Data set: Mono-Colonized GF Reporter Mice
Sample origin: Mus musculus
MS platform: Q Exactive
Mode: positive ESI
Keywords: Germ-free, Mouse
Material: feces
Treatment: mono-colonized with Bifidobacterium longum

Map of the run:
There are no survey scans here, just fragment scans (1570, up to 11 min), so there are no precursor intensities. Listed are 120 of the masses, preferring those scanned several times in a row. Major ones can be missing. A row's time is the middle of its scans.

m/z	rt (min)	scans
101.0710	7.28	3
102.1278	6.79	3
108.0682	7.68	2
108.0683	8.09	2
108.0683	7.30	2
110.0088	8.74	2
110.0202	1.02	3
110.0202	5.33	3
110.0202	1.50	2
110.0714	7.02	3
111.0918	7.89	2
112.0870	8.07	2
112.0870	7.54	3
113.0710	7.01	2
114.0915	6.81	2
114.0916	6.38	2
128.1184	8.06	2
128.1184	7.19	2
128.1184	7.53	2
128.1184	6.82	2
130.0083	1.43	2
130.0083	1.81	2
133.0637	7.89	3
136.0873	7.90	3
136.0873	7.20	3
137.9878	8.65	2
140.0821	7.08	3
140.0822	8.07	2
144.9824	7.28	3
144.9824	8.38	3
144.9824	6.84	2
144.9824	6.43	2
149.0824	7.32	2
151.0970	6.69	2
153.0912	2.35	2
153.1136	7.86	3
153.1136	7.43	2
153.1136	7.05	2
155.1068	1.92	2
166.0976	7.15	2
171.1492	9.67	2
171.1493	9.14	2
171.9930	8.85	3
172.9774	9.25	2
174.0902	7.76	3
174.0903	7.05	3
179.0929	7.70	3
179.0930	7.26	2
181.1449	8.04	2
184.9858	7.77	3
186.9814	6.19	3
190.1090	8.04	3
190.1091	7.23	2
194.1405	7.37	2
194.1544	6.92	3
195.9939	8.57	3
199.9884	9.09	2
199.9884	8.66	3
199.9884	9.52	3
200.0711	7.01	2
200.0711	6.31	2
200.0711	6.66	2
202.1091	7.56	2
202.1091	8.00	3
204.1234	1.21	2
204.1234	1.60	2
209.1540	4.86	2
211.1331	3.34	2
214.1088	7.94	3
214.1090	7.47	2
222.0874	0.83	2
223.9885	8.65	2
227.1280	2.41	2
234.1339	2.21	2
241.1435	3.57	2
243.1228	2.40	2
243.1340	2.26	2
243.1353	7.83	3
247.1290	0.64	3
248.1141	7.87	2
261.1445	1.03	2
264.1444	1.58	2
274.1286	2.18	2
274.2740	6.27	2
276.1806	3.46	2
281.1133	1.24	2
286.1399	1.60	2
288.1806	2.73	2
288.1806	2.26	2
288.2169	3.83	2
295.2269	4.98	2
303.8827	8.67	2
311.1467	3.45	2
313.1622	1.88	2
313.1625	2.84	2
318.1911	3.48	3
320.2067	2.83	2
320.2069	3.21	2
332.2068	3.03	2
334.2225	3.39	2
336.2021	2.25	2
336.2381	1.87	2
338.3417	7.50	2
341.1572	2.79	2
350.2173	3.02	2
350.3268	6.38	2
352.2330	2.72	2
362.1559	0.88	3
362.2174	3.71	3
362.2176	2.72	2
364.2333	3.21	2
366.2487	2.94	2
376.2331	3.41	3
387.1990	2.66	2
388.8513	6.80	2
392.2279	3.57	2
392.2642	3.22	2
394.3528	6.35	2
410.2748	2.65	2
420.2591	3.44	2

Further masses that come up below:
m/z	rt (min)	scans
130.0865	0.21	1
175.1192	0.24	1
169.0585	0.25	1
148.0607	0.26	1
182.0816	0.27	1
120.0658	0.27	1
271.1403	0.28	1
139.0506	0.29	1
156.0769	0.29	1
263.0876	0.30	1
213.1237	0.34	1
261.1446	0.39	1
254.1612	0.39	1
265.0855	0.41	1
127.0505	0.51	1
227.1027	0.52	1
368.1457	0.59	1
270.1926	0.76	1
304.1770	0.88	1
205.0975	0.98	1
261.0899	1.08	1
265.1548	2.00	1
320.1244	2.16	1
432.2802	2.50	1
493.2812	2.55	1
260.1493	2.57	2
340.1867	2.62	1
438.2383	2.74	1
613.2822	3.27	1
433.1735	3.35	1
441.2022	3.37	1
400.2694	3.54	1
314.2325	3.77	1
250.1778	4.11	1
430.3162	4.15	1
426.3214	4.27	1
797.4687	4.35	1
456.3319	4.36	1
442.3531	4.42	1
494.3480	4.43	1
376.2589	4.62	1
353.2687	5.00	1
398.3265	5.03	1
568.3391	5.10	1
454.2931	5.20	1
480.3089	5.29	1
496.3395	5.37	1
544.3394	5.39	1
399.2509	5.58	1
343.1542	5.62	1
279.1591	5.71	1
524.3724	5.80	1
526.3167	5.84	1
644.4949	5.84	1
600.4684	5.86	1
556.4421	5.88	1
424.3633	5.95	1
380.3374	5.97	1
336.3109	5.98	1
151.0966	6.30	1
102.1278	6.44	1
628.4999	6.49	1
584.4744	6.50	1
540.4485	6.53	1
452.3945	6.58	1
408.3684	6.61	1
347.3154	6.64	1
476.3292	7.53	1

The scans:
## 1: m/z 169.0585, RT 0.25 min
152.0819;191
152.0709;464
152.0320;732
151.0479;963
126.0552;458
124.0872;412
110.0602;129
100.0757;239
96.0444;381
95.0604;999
Tentatively Glutamine, NC(=O)CCC(N)C(=O)O (C5H10N2O3, [M+Na]+). (p = 0.53).
Peak formulas, by exact mass: 95.0604: C5H7N2+; 96.0444: C5H6NO+; 100.0757: C5H10NO+ loss of NNaO2; 151.0479: C5H8N2NaO2+ loss of H2O; 152.0320: C5H7NNaO3+ loss of NH3
Candidates for C5H10N2O3 [M+Na]+, with the chance of each: Glutamine, NC(=O)CCC(N)C(=O)O 0.53; Isoglutamine, NC(=O)C(N)CCC(=O)O 0.03; something else 0.44

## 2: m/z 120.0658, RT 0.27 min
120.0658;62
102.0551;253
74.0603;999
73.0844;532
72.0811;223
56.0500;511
Tentatively threonine, CC(O)C(N)C(=O)O (C4H9NO3, [M+H]+). (p = 0.65).
Peak formulas, by exact mass: 56.0500: C3H6N+ loss of CH2O2 + H2O; 74.0603: C3H8NO+ loss of CH2O2; 102.0551: C4H8NO2+ loss of H2O; 120.0658: C4H10NO3+ (precursor)
Candidates for C4H9NO3 [M+H]+, with the chance of each: threonine, CC(O)C(N)C(=O)O 0.65; something else 0.35

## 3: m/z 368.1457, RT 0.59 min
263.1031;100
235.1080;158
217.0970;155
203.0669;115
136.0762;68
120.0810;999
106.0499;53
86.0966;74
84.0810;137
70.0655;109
Likely Phe-Asp-Ser, NC(Cc1ccccc1)C(=O)NC(CC(=O)O)C(=O)NC(CO)C(=O)O or a close isomer (C16H21N3O7, [M+H]+). (p = 0.74). Class: Polypeptides.
Peak formulas, by exact mass: 70.0655: C4H8N+; 84.0810: C5H10N+; 86.0966: C5H12N+; 106.0499: C3H8NO3+; 120.0810: C8H10N+; 136.0762: C8H10NO+; 203.0669: C7H11N2O5+; 217.0970: C12H13N2O2+; 235.1080: C12H15N2O3+; 263.1031: C13H15N2O4+

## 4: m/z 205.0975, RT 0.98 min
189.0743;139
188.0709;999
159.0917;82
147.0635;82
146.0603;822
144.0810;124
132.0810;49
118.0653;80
[M+H]+ of Tryptophan (C11H12N2O2); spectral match. c12ccccc1[nH]cc2CC(N)C(=O)O Could also be O=C(O)CNCc1c[nH]c2ccccc12.
Peak formulas, by exact mass: 118.0653: C8H8N+ loss of C3H5NO2; 132.0810: C9H10N+ loss of C2H3NO2; 144.0810: C10H10N+ loss of CH3NO2; 146.0603: C9H8NO+ loss of C2H5NO; 159.0917: C10H11N2+ loss of CH2O2; 188.0709: C11H10NO2+ loss of NH3

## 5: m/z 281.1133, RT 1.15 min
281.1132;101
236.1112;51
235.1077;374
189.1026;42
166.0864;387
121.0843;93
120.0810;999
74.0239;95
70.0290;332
Tentatively beta-aspartyl-phenylalanine, NC(CC(=O)NC(Cc1ccccc1)C(=O)O)C(=O)O (C13H16N2O5, [M+H]+). (p = 0.62).
Peak formulas, by exact mass: 70.0290: C3H4NO+; 74.0239: C2H4NO2+; 120.0810: C8H10N+; 166.0864: C9H12NO2+; 189.1026: C11H13N2O+ loss of C2H4O4; 235.1077: C12H15N2O3+ loss of CH2O2; 281.1132: C13H17N2O5+ (precursor)
Candidates for C13H16N2O5 [M+H]+, with the chance of each: beta-aspartyl-phenylalanine, NC(CC(=O)NC(Cc1ccccc1)C(=O)O)C(=O)O 0.62; Asp-Phe, NC(CC(=O)O)C(=O)NC(Cc1ccccc1)C(=O)O 0.05; something else 0.33

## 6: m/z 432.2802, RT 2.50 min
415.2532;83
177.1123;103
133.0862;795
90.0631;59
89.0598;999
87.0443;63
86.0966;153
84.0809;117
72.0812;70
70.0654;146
[M+NH4]+ of C18H38O10, probably Nonaethylene glycol, OCCOCCOCCOCCOCCOCCOCCOCCOCCO. (p = 0.82).
Peak formulas, by exact mass: 87.0443: C4H7O2+; 89.0598: C4H9O2+ from *CCOCCO; 133.0862: C6H13O3+ from *CCOCCOCCO; 177.1123: C8H17O4+ from *CCOCCOCCOCCO; 415.2532: C18H39O10+ loss of NH3
Candidates for C18H38O10 [M+NH4]+, with the chance of each: Nonaethylene glycol, OCCOCCOCCOCCOCCOCCOCCOCCOCCO 0.82; something else 0.18

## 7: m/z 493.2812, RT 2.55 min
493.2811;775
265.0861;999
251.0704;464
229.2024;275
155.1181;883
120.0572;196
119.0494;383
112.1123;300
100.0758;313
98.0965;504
[M+H]+ of C28H36N4O4; a weak lead is O=C1C2c3cc(ccc3OC2c2ccc(O)cc2)C2CC(O)=NCCCN1CCCCNCCCN2 or something close to it. (p = 0.52). Class: 2-arylbenzofuran flavonoids.
Peak formulas, by exact mass: 98.0965: C6H12N+; 100.0758: C5H10NO+; 112.1123: C7H14N+; 119.0494: C8H7O+; 120.0572: C8H8O+•; 155.1181: C8H15N2O+; 229.2024: C11H25N4O+; 251.0704: C16H11O3+; 265.0861: C17H13O3+; 493.2811: C28H37N4O4+ (precursor)
Candidates for C28H36N4O4 [M+H]+, with the chance of each: O=C1C2c3cc(ccc3OC2c2ccc(O)cc2)C2CC(O)=NCCCN1CCCCNCCCN2 0.35; O=C1CC2NCCCNCCCCN(CCCN1)C(=O)C=Cc1ccc(O)c(c1)Oc1ccc2cc1 0.12; O=C1CC2NCCCNCCCCN(CCCN1)C(=O)C1c3c(cccc32)OC1c1ccc(O)cc1 0.11; O=C1CC2NCCCCNCCCN(CCCN1)C(=O)C1c3cc2ccc3OC1c1ccc(O)cc1 0.06; something else 0.36

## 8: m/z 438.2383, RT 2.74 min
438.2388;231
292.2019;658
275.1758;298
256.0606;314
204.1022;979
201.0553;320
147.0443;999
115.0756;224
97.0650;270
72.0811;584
Likely Dicoumaroyl Spermidine, O=C(C=Cc1ccc(O)cc1)NCCCCNCCCNC(=O)C=Cc1ccc(O)cc1 or a close isomer (C25H31N3O4, [M+H]+). (p = 0.78).
Peak formulas, by exact mass: 72.0811: C4H10N+; 97.0650: C6H9O+; 115.0756: C6H11O2+; 147.0443: C9H7O2+; 201.0553: C12H9O3+; 204.1022: C12H14NO2+; 256.0606: C14H10NO4+; 275.1758: C16H23N2O2+; 292.2019: C16H26N3O2+; 438.2388: C25H32N3O4+ (precursor)
Candidates for C25H31N3O4 [M+H]+, with the chance of each: Dicoumaroyl Spermidine, O=C(C=Cc1ccc(O)cc1)NCCCCNCCCNC(=O)C=Cc1ccc(O)cc1 0.40; O=C1CC(c2ccc(O)cc2)NCCCN(C(=O)C=Cc2ccc(O)cc2)CCCCN1 0.10; something else 0.50

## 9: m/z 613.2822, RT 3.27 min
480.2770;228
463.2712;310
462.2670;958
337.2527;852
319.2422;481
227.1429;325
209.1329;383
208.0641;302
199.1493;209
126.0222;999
[M+NH4]+ of C26H45NO10S2; a weak lead is 3-Sulfocholyltaurine, CC(CCC(=O)NCCS(=O)(=O)O)C1CCC2C3C(O)CC4CC(OS(=O)(=O)O)CCC4(C)C3CC(O)C12C or something close to it. (p = 0.52).
Peak formulas, by exact mass: 126.0222: C2H8NO3S+; 199.1493: C15H19+; 208.0641: C7H14NO4S+; 227.1429: C16H19O+
Candidates for C26H45NO10S2 [M+NH4]+, with the chance of each: 3-Sulfocholyltaurine, CC(CCC(=O)NCCS(=O)(=O)O)C1CCC2C3C(O)CC4CC(OS(=O)(=O)O)CCC4(C)C3CC(O)C12C 0.36; CC(CCC(=O)NCCS(=O)(=O)O)C1CCC2C3C(OS(=O)(=O)O)CC4CC(O)CCC4(C)C3CC(O)C12C 0.10; something else 0.54

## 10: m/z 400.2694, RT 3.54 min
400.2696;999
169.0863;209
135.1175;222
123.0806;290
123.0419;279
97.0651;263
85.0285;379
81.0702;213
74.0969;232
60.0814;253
Level 3: CAR 14:2;O2 | C21H37NO6 | [M+H]+.
Peak formulas, by exact mass: 60.0814: C3H10N+; 74.0969: C4H12N+; 81.0702: C6H9+; 85.0285: C4H5O2+; 97.0651: C6H9O+; 123.0806: C8H11O+; 135.1175: C10H15+; 169.0863: C9H13O3+; 400.2696: C21H38NO6+ (precursor)

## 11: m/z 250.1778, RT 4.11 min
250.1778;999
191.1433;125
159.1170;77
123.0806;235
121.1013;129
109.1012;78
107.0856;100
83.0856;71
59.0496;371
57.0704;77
[M+Na]+ of C13H25NO2; a weak lead is 13-aminotridec-8-enoic acid, NCCCCC=CCCCCCCC(=O)O or something close to it. This ion alone may not settle the call. (p = 0.62).
Peak formulas, by exact mass: 57.0704: C4H9+; 59.0496: C3H7O+; 83.0856: C6H11+; 107.0856: C8H11+; 109.1012: C8H13+; 121.1013: C9H13+; 123.0806: C8H11O+; 159.1170: C12H15+; 191.1433: C13H19O+; 250.1778: C13H25NNaO2+ (precursor)

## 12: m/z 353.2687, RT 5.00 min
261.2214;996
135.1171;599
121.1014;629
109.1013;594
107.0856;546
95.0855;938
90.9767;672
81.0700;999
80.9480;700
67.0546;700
Tentatively the lipid MG 18:3 (C21H36O4, [M+H]+). (p = 0.56).
Peak formulas, by exact mass: 67.0546: C5H7+; 81.0700: C6H9+; 95.0855: C7H11+; 107.0856: C8H11+; 109.1013: C8H13+; 121.1014: C9H13+; 135.1171: C10H15+; 261.2214: C18H29O+ loss of C3H8O3

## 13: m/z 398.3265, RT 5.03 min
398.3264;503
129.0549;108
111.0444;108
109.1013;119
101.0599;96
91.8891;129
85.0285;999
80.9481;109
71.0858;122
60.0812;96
acylcarnitine; CAR 16:1; C23H43NO4; [M+H]+.
Peak formulas, by exact mass: 60.0812: C3H10N+; 71.0858: C5H11+; 85.0285: C4H5O2+; 101.0599: C5H9O2+; 109.1013: C8H13+; 111.0444: C6H7O2+; 129.0549: C6H9O3+; 398.3264: C23H44NO4+ (precursor)

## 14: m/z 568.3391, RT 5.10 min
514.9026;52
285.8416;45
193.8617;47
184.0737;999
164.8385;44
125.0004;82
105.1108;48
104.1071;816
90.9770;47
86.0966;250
lysophosphatidylcholine; LPC 22:6; C30H50NO7P; [M+H]+. Double-bond position and branching are not determined.
Peak formulas, by exact mass: 86.0966: C5H12N+; 104.1071: C5H14NO+; 125.0004: C2H6O4P+; 184.0737: C5H15NO4P+

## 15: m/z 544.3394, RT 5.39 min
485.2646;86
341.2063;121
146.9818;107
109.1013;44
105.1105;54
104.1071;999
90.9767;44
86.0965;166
Level 3: C26H52NO7P | [M+Na]+ | LPC 18:1 or isomer.
Peak formulas, by exact mass: 86.0965: C5H12N+; 104.1071: C5H14NO+; 109.1013: C8H13+; 146.9818: C2H5NaO4P+; 485.2646: C23H43NaO7P+ loss of C3H9N

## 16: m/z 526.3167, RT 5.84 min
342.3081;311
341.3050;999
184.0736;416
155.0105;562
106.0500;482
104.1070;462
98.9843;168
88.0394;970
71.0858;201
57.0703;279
Tentatively the lipid LPS 18:0 (C24H48NO9P, [M+H]+). (p = 0.92).
Peak formulas, by exact mass: 57.0703: C4H9+; 71.0858: C5H11+; 88.0394: C3H6NO2+; 98.9843: H4O4P+; 104.1070: C5H14NO+; 106.0500: C3H8NO3+; 155.0105: C3H8O5P+; 184.0736: C5H15NO4P+; 341.3050: C21H41O3+

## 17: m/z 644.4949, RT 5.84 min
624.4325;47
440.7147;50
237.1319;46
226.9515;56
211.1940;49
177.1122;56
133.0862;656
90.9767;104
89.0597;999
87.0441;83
[M+NH4]+ of C32H66O11; a weak lead is CCCCCCCCCCCCOCCOCCOCCOCCOCCOCCOCCOCCOCCOCCO or something close to it. (p = 0.65). Class: Organooxygen compounds.
Peak formulas, by exact mass: 87.0441: C4H7O2+; 89.0597: C4H9O2+; 133.0862: C6H13O3+; 177.1122: C8H17O4+

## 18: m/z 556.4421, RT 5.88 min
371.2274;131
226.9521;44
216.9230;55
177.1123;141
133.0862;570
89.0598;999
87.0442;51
Likely Octaethylene glycol monododecyl ether, CCCCCCCCCCCCOCCOCCOCCOCCOCCOCCOCCOCCO or a close isomer (C28H58O9, [M+NH4]+). (p = 0.73). Class: Organooxygen compounds.
Peak formulas, by exact mass: 87.0442: C4H7O2+; 89.0598: C4H9O2+; 133.0862: C6H13O3+; 177.1123: C8H17O4+; 371.2274: C16H35O9+

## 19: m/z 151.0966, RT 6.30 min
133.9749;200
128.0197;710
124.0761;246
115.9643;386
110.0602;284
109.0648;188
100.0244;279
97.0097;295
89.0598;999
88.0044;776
[M+H]+ of C6H14O4, probably Triethylene glycol, OCCOCCOCCO. Some main peaks are unassigned, so the spectrum may be mixed.

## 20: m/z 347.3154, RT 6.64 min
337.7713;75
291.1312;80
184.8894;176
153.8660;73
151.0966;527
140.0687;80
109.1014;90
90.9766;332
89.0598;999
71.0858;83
[M+H]+ of C20H42O4; a weak lead is 2-[2-(2-tetradecoxyethoxy)ethoxy]ethanol, CCCCCCCCCCCCCCOCCOCCOCCO or something close to it. (p = 0.53).
Peak formulas, by exact mass: 71.0858: C5H11+; 109.1014: C8H13+; 151.0966: C6H15O4+

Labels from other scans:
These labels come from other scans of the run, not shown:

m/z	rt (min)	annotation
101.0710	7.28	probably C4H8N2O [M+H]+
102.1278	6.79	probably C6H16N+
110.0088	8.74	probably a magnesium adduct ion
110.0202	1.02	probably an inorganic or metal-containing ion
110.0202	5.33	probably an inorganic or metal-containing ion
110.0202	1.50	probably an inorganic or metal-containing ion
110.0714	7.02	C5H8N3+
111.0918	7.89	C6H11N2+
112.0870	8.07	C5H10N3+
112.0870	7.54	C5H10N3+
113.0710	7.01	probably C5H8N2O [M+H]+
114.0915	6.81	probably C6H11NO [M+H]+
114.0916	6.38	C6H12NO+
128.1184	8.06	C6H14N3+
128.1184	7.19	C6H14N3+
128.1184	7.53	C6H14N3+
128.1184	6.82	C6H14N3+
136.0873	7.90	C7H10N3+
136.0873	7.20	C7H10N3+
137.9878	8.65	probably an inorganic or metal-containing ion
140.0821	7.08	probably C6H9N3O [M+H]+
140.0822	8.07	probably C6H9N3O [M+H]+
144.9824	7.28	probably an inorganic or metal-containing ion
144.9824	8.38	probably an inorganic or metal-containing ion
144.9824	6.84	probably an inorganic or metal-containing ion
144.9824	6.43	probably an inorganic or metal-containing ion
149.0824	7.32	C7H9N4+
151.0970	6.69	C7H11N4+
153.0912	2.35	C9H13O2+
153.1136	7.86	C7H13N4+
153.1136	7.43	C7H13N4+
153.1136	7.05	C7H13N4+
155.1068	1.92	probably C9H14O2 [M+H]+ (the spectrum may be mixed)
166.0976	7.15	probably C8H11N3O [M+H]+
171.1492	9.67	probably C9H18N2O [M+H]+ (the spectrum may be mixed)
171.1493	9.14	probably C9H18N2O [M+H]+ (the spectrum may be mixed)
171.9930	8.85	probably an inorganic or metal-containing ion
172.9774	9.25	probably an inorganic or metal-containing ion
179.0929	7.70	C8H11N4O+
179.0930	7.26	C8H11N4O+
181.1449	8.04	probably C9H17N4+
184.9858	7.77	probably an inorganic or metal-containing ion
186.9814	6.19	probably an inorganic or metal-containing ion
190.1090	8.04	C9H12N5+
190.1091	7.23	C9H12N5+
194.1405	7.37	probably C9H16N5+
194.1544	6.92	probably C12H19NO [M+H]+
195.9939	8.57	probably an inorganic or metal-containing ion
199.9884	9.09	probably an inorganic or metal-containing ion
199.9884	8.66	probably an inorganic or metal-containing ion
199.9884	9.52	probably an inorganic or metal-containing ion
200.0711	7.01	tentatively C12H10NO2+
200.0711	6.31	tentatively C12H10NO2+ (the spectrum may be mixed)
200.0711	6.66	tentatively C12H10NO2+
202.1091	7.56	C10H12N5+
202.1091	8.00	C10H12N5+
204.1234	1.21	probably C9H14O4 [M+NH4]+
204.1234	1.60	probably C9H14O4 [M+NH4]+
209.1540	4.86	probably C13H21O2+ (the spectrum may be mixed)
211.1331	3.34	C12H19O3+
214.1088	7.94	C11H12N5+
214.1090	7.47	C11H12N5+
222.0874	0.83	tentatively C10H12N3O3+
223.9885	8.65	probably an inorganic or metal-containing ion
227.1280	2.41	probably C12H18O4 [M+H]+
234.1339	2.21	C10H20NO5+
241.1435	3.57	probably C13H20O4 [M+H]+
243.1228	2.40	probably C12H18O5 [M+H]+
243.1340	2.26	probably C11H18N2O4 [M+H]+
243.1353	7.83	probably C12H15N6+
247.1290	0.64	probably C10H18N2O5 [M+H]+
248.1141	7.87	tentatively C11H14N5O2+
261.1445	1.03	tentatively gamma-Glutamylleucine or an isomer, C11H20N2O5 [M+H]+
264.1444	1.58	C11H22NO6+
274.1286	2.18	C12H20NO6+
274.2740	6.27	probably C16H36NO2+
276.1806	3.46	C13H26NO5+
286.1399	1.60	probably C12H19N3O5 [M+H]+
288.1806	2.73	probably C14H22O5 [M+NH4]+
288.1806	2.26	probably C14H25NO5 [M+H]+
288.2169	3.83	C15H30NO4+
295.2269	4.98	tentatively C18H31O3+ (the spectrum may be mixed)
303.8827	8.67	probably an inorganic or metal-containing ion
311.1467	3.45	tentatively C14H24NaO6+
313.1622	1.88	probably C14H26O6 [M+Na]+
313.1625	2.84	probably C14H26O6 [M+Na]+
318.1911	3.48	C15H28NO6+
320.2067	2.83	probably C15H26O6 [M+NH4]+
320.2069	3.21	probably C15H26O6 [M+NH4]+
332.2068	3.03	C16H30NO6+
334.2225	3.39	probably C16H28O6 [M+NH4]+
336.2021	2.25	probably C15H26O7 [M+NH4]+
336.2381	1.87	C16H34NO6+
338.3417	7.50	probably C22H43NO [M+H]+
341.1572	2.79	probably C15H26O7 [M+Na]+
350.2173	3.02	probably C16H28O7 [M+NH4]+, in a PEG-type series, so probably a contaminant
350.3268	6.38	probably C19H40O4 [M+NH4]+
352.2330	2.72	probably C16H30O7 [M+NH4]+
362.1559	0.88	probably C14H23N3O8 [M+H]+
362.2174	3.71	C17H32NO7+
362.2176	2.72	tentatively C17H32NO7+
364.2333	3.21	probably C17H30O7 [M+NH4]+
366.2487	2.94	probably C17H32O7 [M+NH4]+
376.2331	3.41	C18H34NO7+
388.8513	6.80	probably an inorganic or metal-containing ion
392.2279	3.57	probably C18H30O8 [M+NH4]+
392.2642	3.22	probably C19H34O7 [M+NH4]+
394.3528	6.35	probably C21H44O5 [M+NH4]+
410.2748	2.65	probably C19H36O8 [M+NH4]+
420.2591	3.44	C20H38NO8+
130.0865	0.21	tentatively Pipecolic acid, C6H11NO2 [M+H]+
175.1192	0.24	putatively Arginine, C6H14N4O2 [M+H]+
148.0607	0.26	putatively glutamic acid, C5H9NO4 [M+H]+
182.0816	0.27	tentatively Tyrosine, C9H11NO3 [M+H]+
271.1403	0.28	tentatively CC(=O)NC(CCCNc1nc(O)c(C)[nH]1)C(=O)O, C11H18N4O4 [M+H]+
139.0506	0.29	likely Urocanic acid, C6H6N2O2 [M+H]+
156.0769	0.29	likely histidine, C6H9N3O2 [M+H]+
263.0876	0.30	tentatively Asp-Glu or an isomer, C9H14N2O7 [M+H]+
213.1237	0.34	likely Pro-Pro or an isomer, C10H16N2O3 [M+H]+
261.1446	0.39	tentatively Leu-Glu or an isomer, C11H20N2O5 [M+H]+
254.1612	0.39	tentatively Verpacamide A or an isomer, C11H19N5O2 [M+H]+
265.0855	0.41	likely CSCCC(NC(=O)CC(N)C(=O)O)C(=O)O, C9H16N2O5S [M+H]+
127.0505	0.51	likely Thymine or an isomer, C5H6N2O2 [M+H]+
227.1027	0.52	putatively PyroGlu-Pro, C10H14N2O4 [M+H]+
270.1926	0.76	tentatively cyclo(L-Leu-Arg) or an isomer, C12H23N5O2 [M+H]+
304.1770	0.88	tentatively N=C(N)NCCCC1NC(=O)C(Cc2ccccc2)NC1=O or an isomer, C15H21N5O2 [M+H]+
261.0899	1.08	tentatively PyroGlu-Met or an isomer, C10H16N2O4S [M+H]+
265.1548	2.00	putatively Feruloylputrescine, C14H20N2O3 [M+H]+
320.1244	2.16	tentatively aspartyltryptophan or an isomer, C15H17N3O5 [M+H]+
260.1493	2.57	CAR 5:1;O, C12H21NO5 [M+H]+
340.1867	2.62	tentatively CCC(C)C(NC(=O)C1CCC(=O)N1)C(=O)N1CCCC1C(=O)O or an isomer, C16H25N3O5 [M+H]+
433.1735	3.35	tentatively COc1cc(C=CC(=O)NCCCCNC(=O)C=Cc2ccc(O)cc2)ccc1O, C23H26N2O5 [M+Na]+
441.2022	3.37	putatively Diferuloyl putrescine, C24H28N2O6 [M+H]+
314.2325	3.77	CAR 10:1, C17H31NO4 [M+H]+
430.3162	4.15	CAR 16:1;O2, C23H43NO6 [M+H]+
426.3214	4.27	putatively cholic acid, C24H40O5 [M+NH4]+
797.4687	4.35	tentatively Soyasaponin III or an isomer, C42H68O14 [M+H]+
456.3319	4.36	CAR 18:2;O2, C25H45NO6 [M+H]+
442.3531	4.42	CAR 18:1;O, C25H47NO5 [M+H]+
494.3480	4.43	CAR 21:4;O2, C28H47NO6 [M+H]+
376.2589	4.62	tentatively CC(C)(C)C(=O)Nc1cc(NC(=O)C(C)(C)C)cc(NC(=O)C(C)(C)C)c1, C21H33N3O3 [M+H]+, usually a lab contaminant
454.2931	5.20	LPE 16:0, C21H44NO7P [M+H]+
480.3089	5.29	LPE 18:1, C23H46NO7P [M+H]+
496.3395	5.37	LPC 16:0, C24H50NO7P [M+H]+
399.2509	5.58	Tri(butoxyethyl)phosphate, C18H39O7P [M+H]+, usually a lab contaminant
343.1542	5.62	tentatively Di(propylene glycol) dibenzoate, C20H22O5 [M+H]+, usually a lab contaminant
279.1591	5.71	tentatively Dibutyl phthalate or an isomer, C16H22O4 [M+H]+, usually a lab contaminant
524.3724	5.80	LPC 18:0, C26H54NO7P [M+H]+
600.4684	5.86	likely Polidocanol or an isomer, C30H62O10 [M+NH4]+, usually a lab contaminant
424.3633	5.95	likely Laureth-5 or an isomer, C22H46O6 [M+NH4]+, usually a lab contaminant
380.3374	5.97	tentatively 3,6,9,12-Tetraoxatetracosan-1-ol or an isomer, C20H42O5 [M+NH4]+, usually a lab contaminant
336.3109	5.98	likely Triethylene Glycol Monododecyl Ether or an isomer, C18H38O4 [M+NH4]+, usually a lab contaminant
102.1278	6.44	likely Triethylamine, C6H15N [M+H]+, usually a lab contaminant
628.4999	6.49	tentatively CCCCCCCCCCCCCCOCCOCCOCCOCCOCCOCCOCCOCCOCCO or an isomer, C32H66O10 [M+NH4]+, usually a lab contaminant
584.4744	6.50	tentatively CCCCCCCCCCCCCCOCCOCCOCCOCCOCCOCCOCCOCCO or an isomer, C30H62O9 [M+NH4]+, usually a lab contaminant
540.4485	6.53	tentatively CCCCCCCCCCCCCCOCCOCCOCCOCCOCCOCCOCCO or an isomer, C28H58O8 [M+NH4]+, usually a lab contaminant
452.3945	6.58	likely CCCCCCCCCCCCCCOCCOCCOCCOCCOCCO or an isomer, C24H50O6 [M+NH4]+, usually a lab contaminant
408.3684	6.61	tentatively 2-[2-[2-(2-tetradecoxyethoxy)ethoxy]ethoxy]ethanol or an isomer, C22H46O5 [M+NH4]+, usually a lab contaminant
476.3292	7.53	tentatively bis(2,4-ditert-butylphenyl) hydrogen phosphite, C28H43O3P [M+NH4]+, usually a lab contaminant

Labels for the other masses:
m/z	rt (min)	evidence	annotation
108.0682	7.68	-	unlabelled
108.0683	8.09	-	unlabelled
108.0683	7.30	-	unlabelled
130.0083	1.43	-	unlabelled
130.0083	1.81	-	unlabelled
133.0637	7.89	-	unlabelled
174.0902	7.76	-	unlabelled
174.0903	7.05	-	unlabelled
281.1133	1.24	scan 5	tentatively beta-aspartyl-phenylalanine, C13H16N2O5 [M+H]+
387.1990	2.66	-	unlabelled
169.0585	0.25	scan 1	tentatively Glutamine, C5H10N2O3 [M+Na]+
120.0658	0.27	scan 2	tentatively threonine, C4H9NO3 [M+H]+
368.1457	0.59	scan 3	likely Phe-Asp-Ser or an isomer, C16H21N3O7 [M+H]+
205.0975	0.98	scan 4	putatively Tryptophan or an isomer, C11H12N2O2 [M+H]+
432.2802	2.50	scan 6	likely Nonaethylene glycol, C18H38O10 [M+NH4]+, usually a lab contaminant
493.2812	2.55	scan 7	tentatively O=C1C2c3cc(ccc3OC2c2ccc(O)cc2)C2CC(O)=NCCCN1CCCCNCCCN2 or an isomer, C28H36N4O4 [M+H]+
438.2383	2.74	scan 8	likely Dicoumaroyl Spermidine or an isomer, C25H31N3O4 [M+H]+
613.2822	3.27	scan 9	tentatively 3-Sulfocholyltaurine or an isomer, C26H45NO10S2 [M+NH4]+
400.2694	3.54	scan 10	CAR 14:2;O2, C21H37NO6 [M+H]+
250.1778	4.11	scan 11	tentatively 13-aminotridec-8-enoic acid or an isomer, C13H25NO2 [M+Na]+
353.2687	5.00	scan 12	tentatively MG 18:3, C21H36O4 [M+H]+
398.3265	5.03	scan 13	CAR 16:1, C23H43NO4 [M+H]+
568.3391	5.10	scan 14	LPC 22:6, C30H50NO7P [M+H]+
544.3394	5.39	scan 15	tentatively LPC 18:1 or an isomer, C26H52NO7P [M+Na]+
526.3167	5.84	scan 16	tentatively LPS 18:0, C24H48NO9P [M+H]+
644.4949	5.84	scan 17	tentatively CCCCCCCCCCCCOCCOCCOCCOCCOCCOCCOCCOCCOCCOCCO or an isomer, C32H66O11 [M+NH4]+, usually a lab contaminant
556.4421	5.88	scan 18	likely Octaethylene glycol monododecyl ether or an isomer, C28H58O9 [M+NH4]+, usually a lab contaminant
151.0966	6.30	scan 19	likely Triethylene glycol, C6H14O4 [M+H]+ (the spectrum may be mixed), usually a lab contaminant
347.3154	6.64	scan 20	tentatively 2-[2-(2-tetradecoxyethoxy)ethoxy]ethanol or an isomer, C20H42O4 [M+H]+, usually a lab contaminant

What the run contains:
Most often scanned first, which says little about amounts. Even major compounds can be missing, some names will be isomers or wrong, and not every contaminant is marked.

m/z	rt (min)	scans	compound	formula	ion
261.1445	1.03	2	tentatively gamma-Glutamylleucine or an isomer	C11H20N2O5	[M+H]+
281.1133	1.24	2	tentatively beta-aspartyl-phenylalanine	C13H16N2O5	[M+H]+
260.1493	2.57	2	CAR 5:1;O	C12H21NO5	[M+H]+
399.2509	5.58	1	Tri(butoxyethyl)phosphate, usually a lab contaminant	C18H39O7P	[M+H]+
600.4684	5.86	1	likely Polidocanol or an isomer, usually a lab contaminant	C30H62O10	[M+NH4]+
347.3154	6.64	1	tentatively 2-[2-(2-tetradecoxyethoxy)ethoxy]ethanol or an isomer, usually a lab contaminant	C20H42O4	[M+H]+
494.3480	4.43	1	CAR 21:4;O2	C28H47NO6	[M+H]+
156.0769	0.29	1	likely histidine	C6H9N3O2	[M+H]+
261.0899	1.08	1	tentatively PyroGlu-Met or an isomer	C10H16N2O4S	[M+H]+
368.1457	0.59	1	likely Phe-Asp-Ser or an isomer	C16H21N3O7	[M+H]+
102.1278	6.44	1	likely Triethylamine, usually a lab contaminant	C6H15N	[M+H]+
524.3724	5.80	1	LPC 18:0	C26H54NO7P	[M+H]+
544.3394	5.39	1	tentatively LPC 18:1 or an isomer	C26H52NO7P	[M+Na]+
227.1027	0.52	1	putatively PyroGlu-Pro	C10H14N2O4	[M+H]+
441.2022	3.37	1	putatively Diferuloyl putrescine	C24H28N2O6	[M+H]+
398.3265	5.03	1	CAR 16:1	C23H43NO4	[M+H]+
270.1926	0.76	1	tentatively cyclo(L-Leu-Arg) or an isomer	C12H23N5O2	[M+H]+
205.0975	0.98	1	putatively Tryptophan or an isomer	C11H12N2O2	[M+H]+
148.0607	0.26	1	putatively glutamic acid	C5H9NO4	[M+H]+
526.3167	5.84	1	tentatively LPS 18:0	C24H48NO9P	[M+H]+
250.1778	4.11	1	tentatively 13-aminotridec-8-enoic acid or an isomer	C13H25NO2	[M+Na]+
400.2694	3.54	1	CAR 14:2;O2	C21H37NO6	[M+H]+
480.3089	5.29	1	LPE 18:1	C23H46NO7P	[M+H]+
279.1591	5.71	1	tentatively Dibutyl phthalate or an isomer, usually a lab contaminant	C16H22O4	[M+H]+
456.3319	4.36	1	CAR 18:2;O2	C25H45NO6	[M+H]+
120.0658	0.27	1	tentatively threonine	C4H9NO3	[M+H]+
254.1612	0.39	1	tentatively Verpacamide A or an isomer	C11H19N5O2	[M+H]+
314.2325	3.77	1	CAR 10:1	C17H31NO4	[M+H]+
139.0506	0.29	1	likely Urocanic acid	C6H6N2O2	[M+H]+
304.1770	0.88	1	tentatively N=C(N)NCCCC1NC(=O)C(Cc2ccccc2)NC1=O or an isomer	C15H21N5O2	[M+H]+
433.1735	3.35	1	tentatively COc1cc(C=CC(=O)NCCCCNC(=O)C=Cc2ccc(O)cc2)ccc1O	C23H26N2O5	[M+Na]+
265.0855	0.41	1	likely CSCCC(NC(=O)CC(N)C(=O)O)C(=O)O	C9H16N2O5S	[M+H]+
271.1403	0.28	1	tentatively CC(=O)NC(CCCNc1nc(O)c(C)[nH]1)C(=O)O	C11H18N4O4	[M+H]+
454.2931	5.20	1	LPE 16:0	C21H44NO7P	[M+H]+
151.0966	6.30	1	likely Triethylene glycol (the spectrum may be mixed), usually a lab contaminant	C6H14O4	[M+H]+
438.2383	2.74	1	likely Dicoumaroyl Spermidine or an isomer	C25H31N3O4	[M+H]+
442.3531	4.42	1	CAR 18:1;O	C25H47NO5	[M+H]+
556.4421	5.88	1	likely Octaethylene glycol monododecyl ether or an isomer, usually a lab contaminant	C28H58O9	[M+NH4]+
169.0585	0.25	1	tentatively Glutamine	C5H10N2O3	[M+Na]+
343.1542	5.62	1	tentatively Di(propylene glycol) dibenzoate, usually a lab contaminant	C20H22O5	[M+H]+
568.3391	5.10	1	LPC 22:6	C30H50NO7P	[M+H]+
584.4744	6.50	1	tentatively CCCCCCCCCCCCCCOCCOCCOCCOCCOCCOCCOCCOCCO or an isomer, usually a lab contaminant	C30H62O9	[M+NH4]+
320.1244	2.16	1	tentatively aspartyltryptophan or an isomer	C15H17N3O5	[M+H]+
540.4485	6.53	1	tentatively CCCCCCCCCCCCCCOCCOCCOCCOCCOCCOCCOCCO or an isomer, usually a lab contaminant	C28H58O8	[M+NH4]+
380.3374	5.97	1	tentatively 3,6,9,12-Tetraoxatetracosan-1-ol or an isomer, usually a lab contaminant	C20H42O5	[M+NH4]+
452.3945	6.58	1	likely CCCCCCCCCCCCCCOCCOCCOCCOCCOCCO or an isomer, usually a lab contaminant	C24H50O6	[M+NH4]+
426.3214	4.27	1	putatively cholic acid	C24H40O5	[M+NH4]+
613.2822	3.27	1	tentatively 3-Sulfocholyltaurine or an isomer	C26H45NO10S2	[M+NH4]+
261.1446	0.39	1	tentatively Leu-Glu or an isomer	C11H20N2O5	[M+H]+
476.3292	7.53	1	tentatively bis(2,4-ditert-butylphenyl) hydrogen phosphite, usually a lab contaminant	C28H43O3P	[M+NH4]+
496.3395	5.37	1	LPC 16:0	C24H50NO7P	[M+H]+
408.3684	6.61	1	tentatively 2-[2-[2-(2-tetradecoxyethoxy)ethoxy]ethoxy]ethanol or an isomer, usually a lab contaminant	C22H46O5	[M+NH4]+
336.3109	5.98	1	likely Triethylene Glycol Monododecyl Ether or an isomer, usually a lab contaminant	C18H38O4	[M+NH4]+
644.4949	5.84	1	tentatively CCCCCCCCCCCCOCCOCCOCCOCCOCCOCCOCCOCCOCCOCCO or an isomer, usually a lab contaminant	C32H66O11	[M+NH4]+
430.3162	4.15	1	CAR 16:1;O2	C23H43NO6	[M+H]+
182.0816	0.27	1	tentatively Tyrosine	C9H11NO3	[M+H]+
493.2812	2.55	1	tentatively O=C1C2c3cc(ccc3OC2c2ccc(O)cc2)C2CC(O)=NCCCN1CCCCNCCCN2 or an isomer	C28H36N4O4	[M+H]+
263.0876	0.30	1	tentatively Asp-Glu or an isomer	C9H14N2O7	[M+H]+
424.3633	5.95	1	likely Laureth-5 or an isomer, usually a lab contaminant	C22H46O6	[M+NH4]+
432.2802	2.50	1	likely Nonaethylene glycol, usually a lab contaminant	C18H38O10	[M+NH4]+
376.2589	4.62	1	tentatively CC(C)(C)C(=O)Nc1cc(NC(=O)C(C)(C)C)cc(NC(=O)C(C)(C)C)c1, usually a lab contaminant	C21H33N3O3	[M+H]+
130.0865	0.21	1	tentatively Pipecolic acid	C6H11NO2	[M+H]+
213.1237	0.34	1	likely Pro-Pro or an isomer	C10H16N2O3	[M+H]+
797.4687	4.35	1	tentatively Soyasaponin III or an isomer	C42H68O14	[M+H]+
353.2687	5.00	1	tentatively MG 18:3	C21H36O4	[M+H]+
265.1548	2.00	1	putatively Feruloylputrescine	C14H20N2O3	[M+H]+
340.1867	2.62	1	tentatively CCC(C)C(NC(=O)C1CCC(=O)N1)C(=O)N1CCCC1C(=O)O or an isomer	C16H25N3O5	[M+H]+
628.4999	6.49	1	tentatively CCCCCCCCCCCCCCOCCOCCOCCOCCOCCOCCOCCOCCOCCO or an isomer, usually a lab contaminant	C32H66O10	[M+NH4]+
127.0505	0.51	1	likely Thymine or an isomer	C5H6N2O2	[M+H]+
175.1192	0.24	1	putatively Arginine	C6H14N4O2	[M+H]+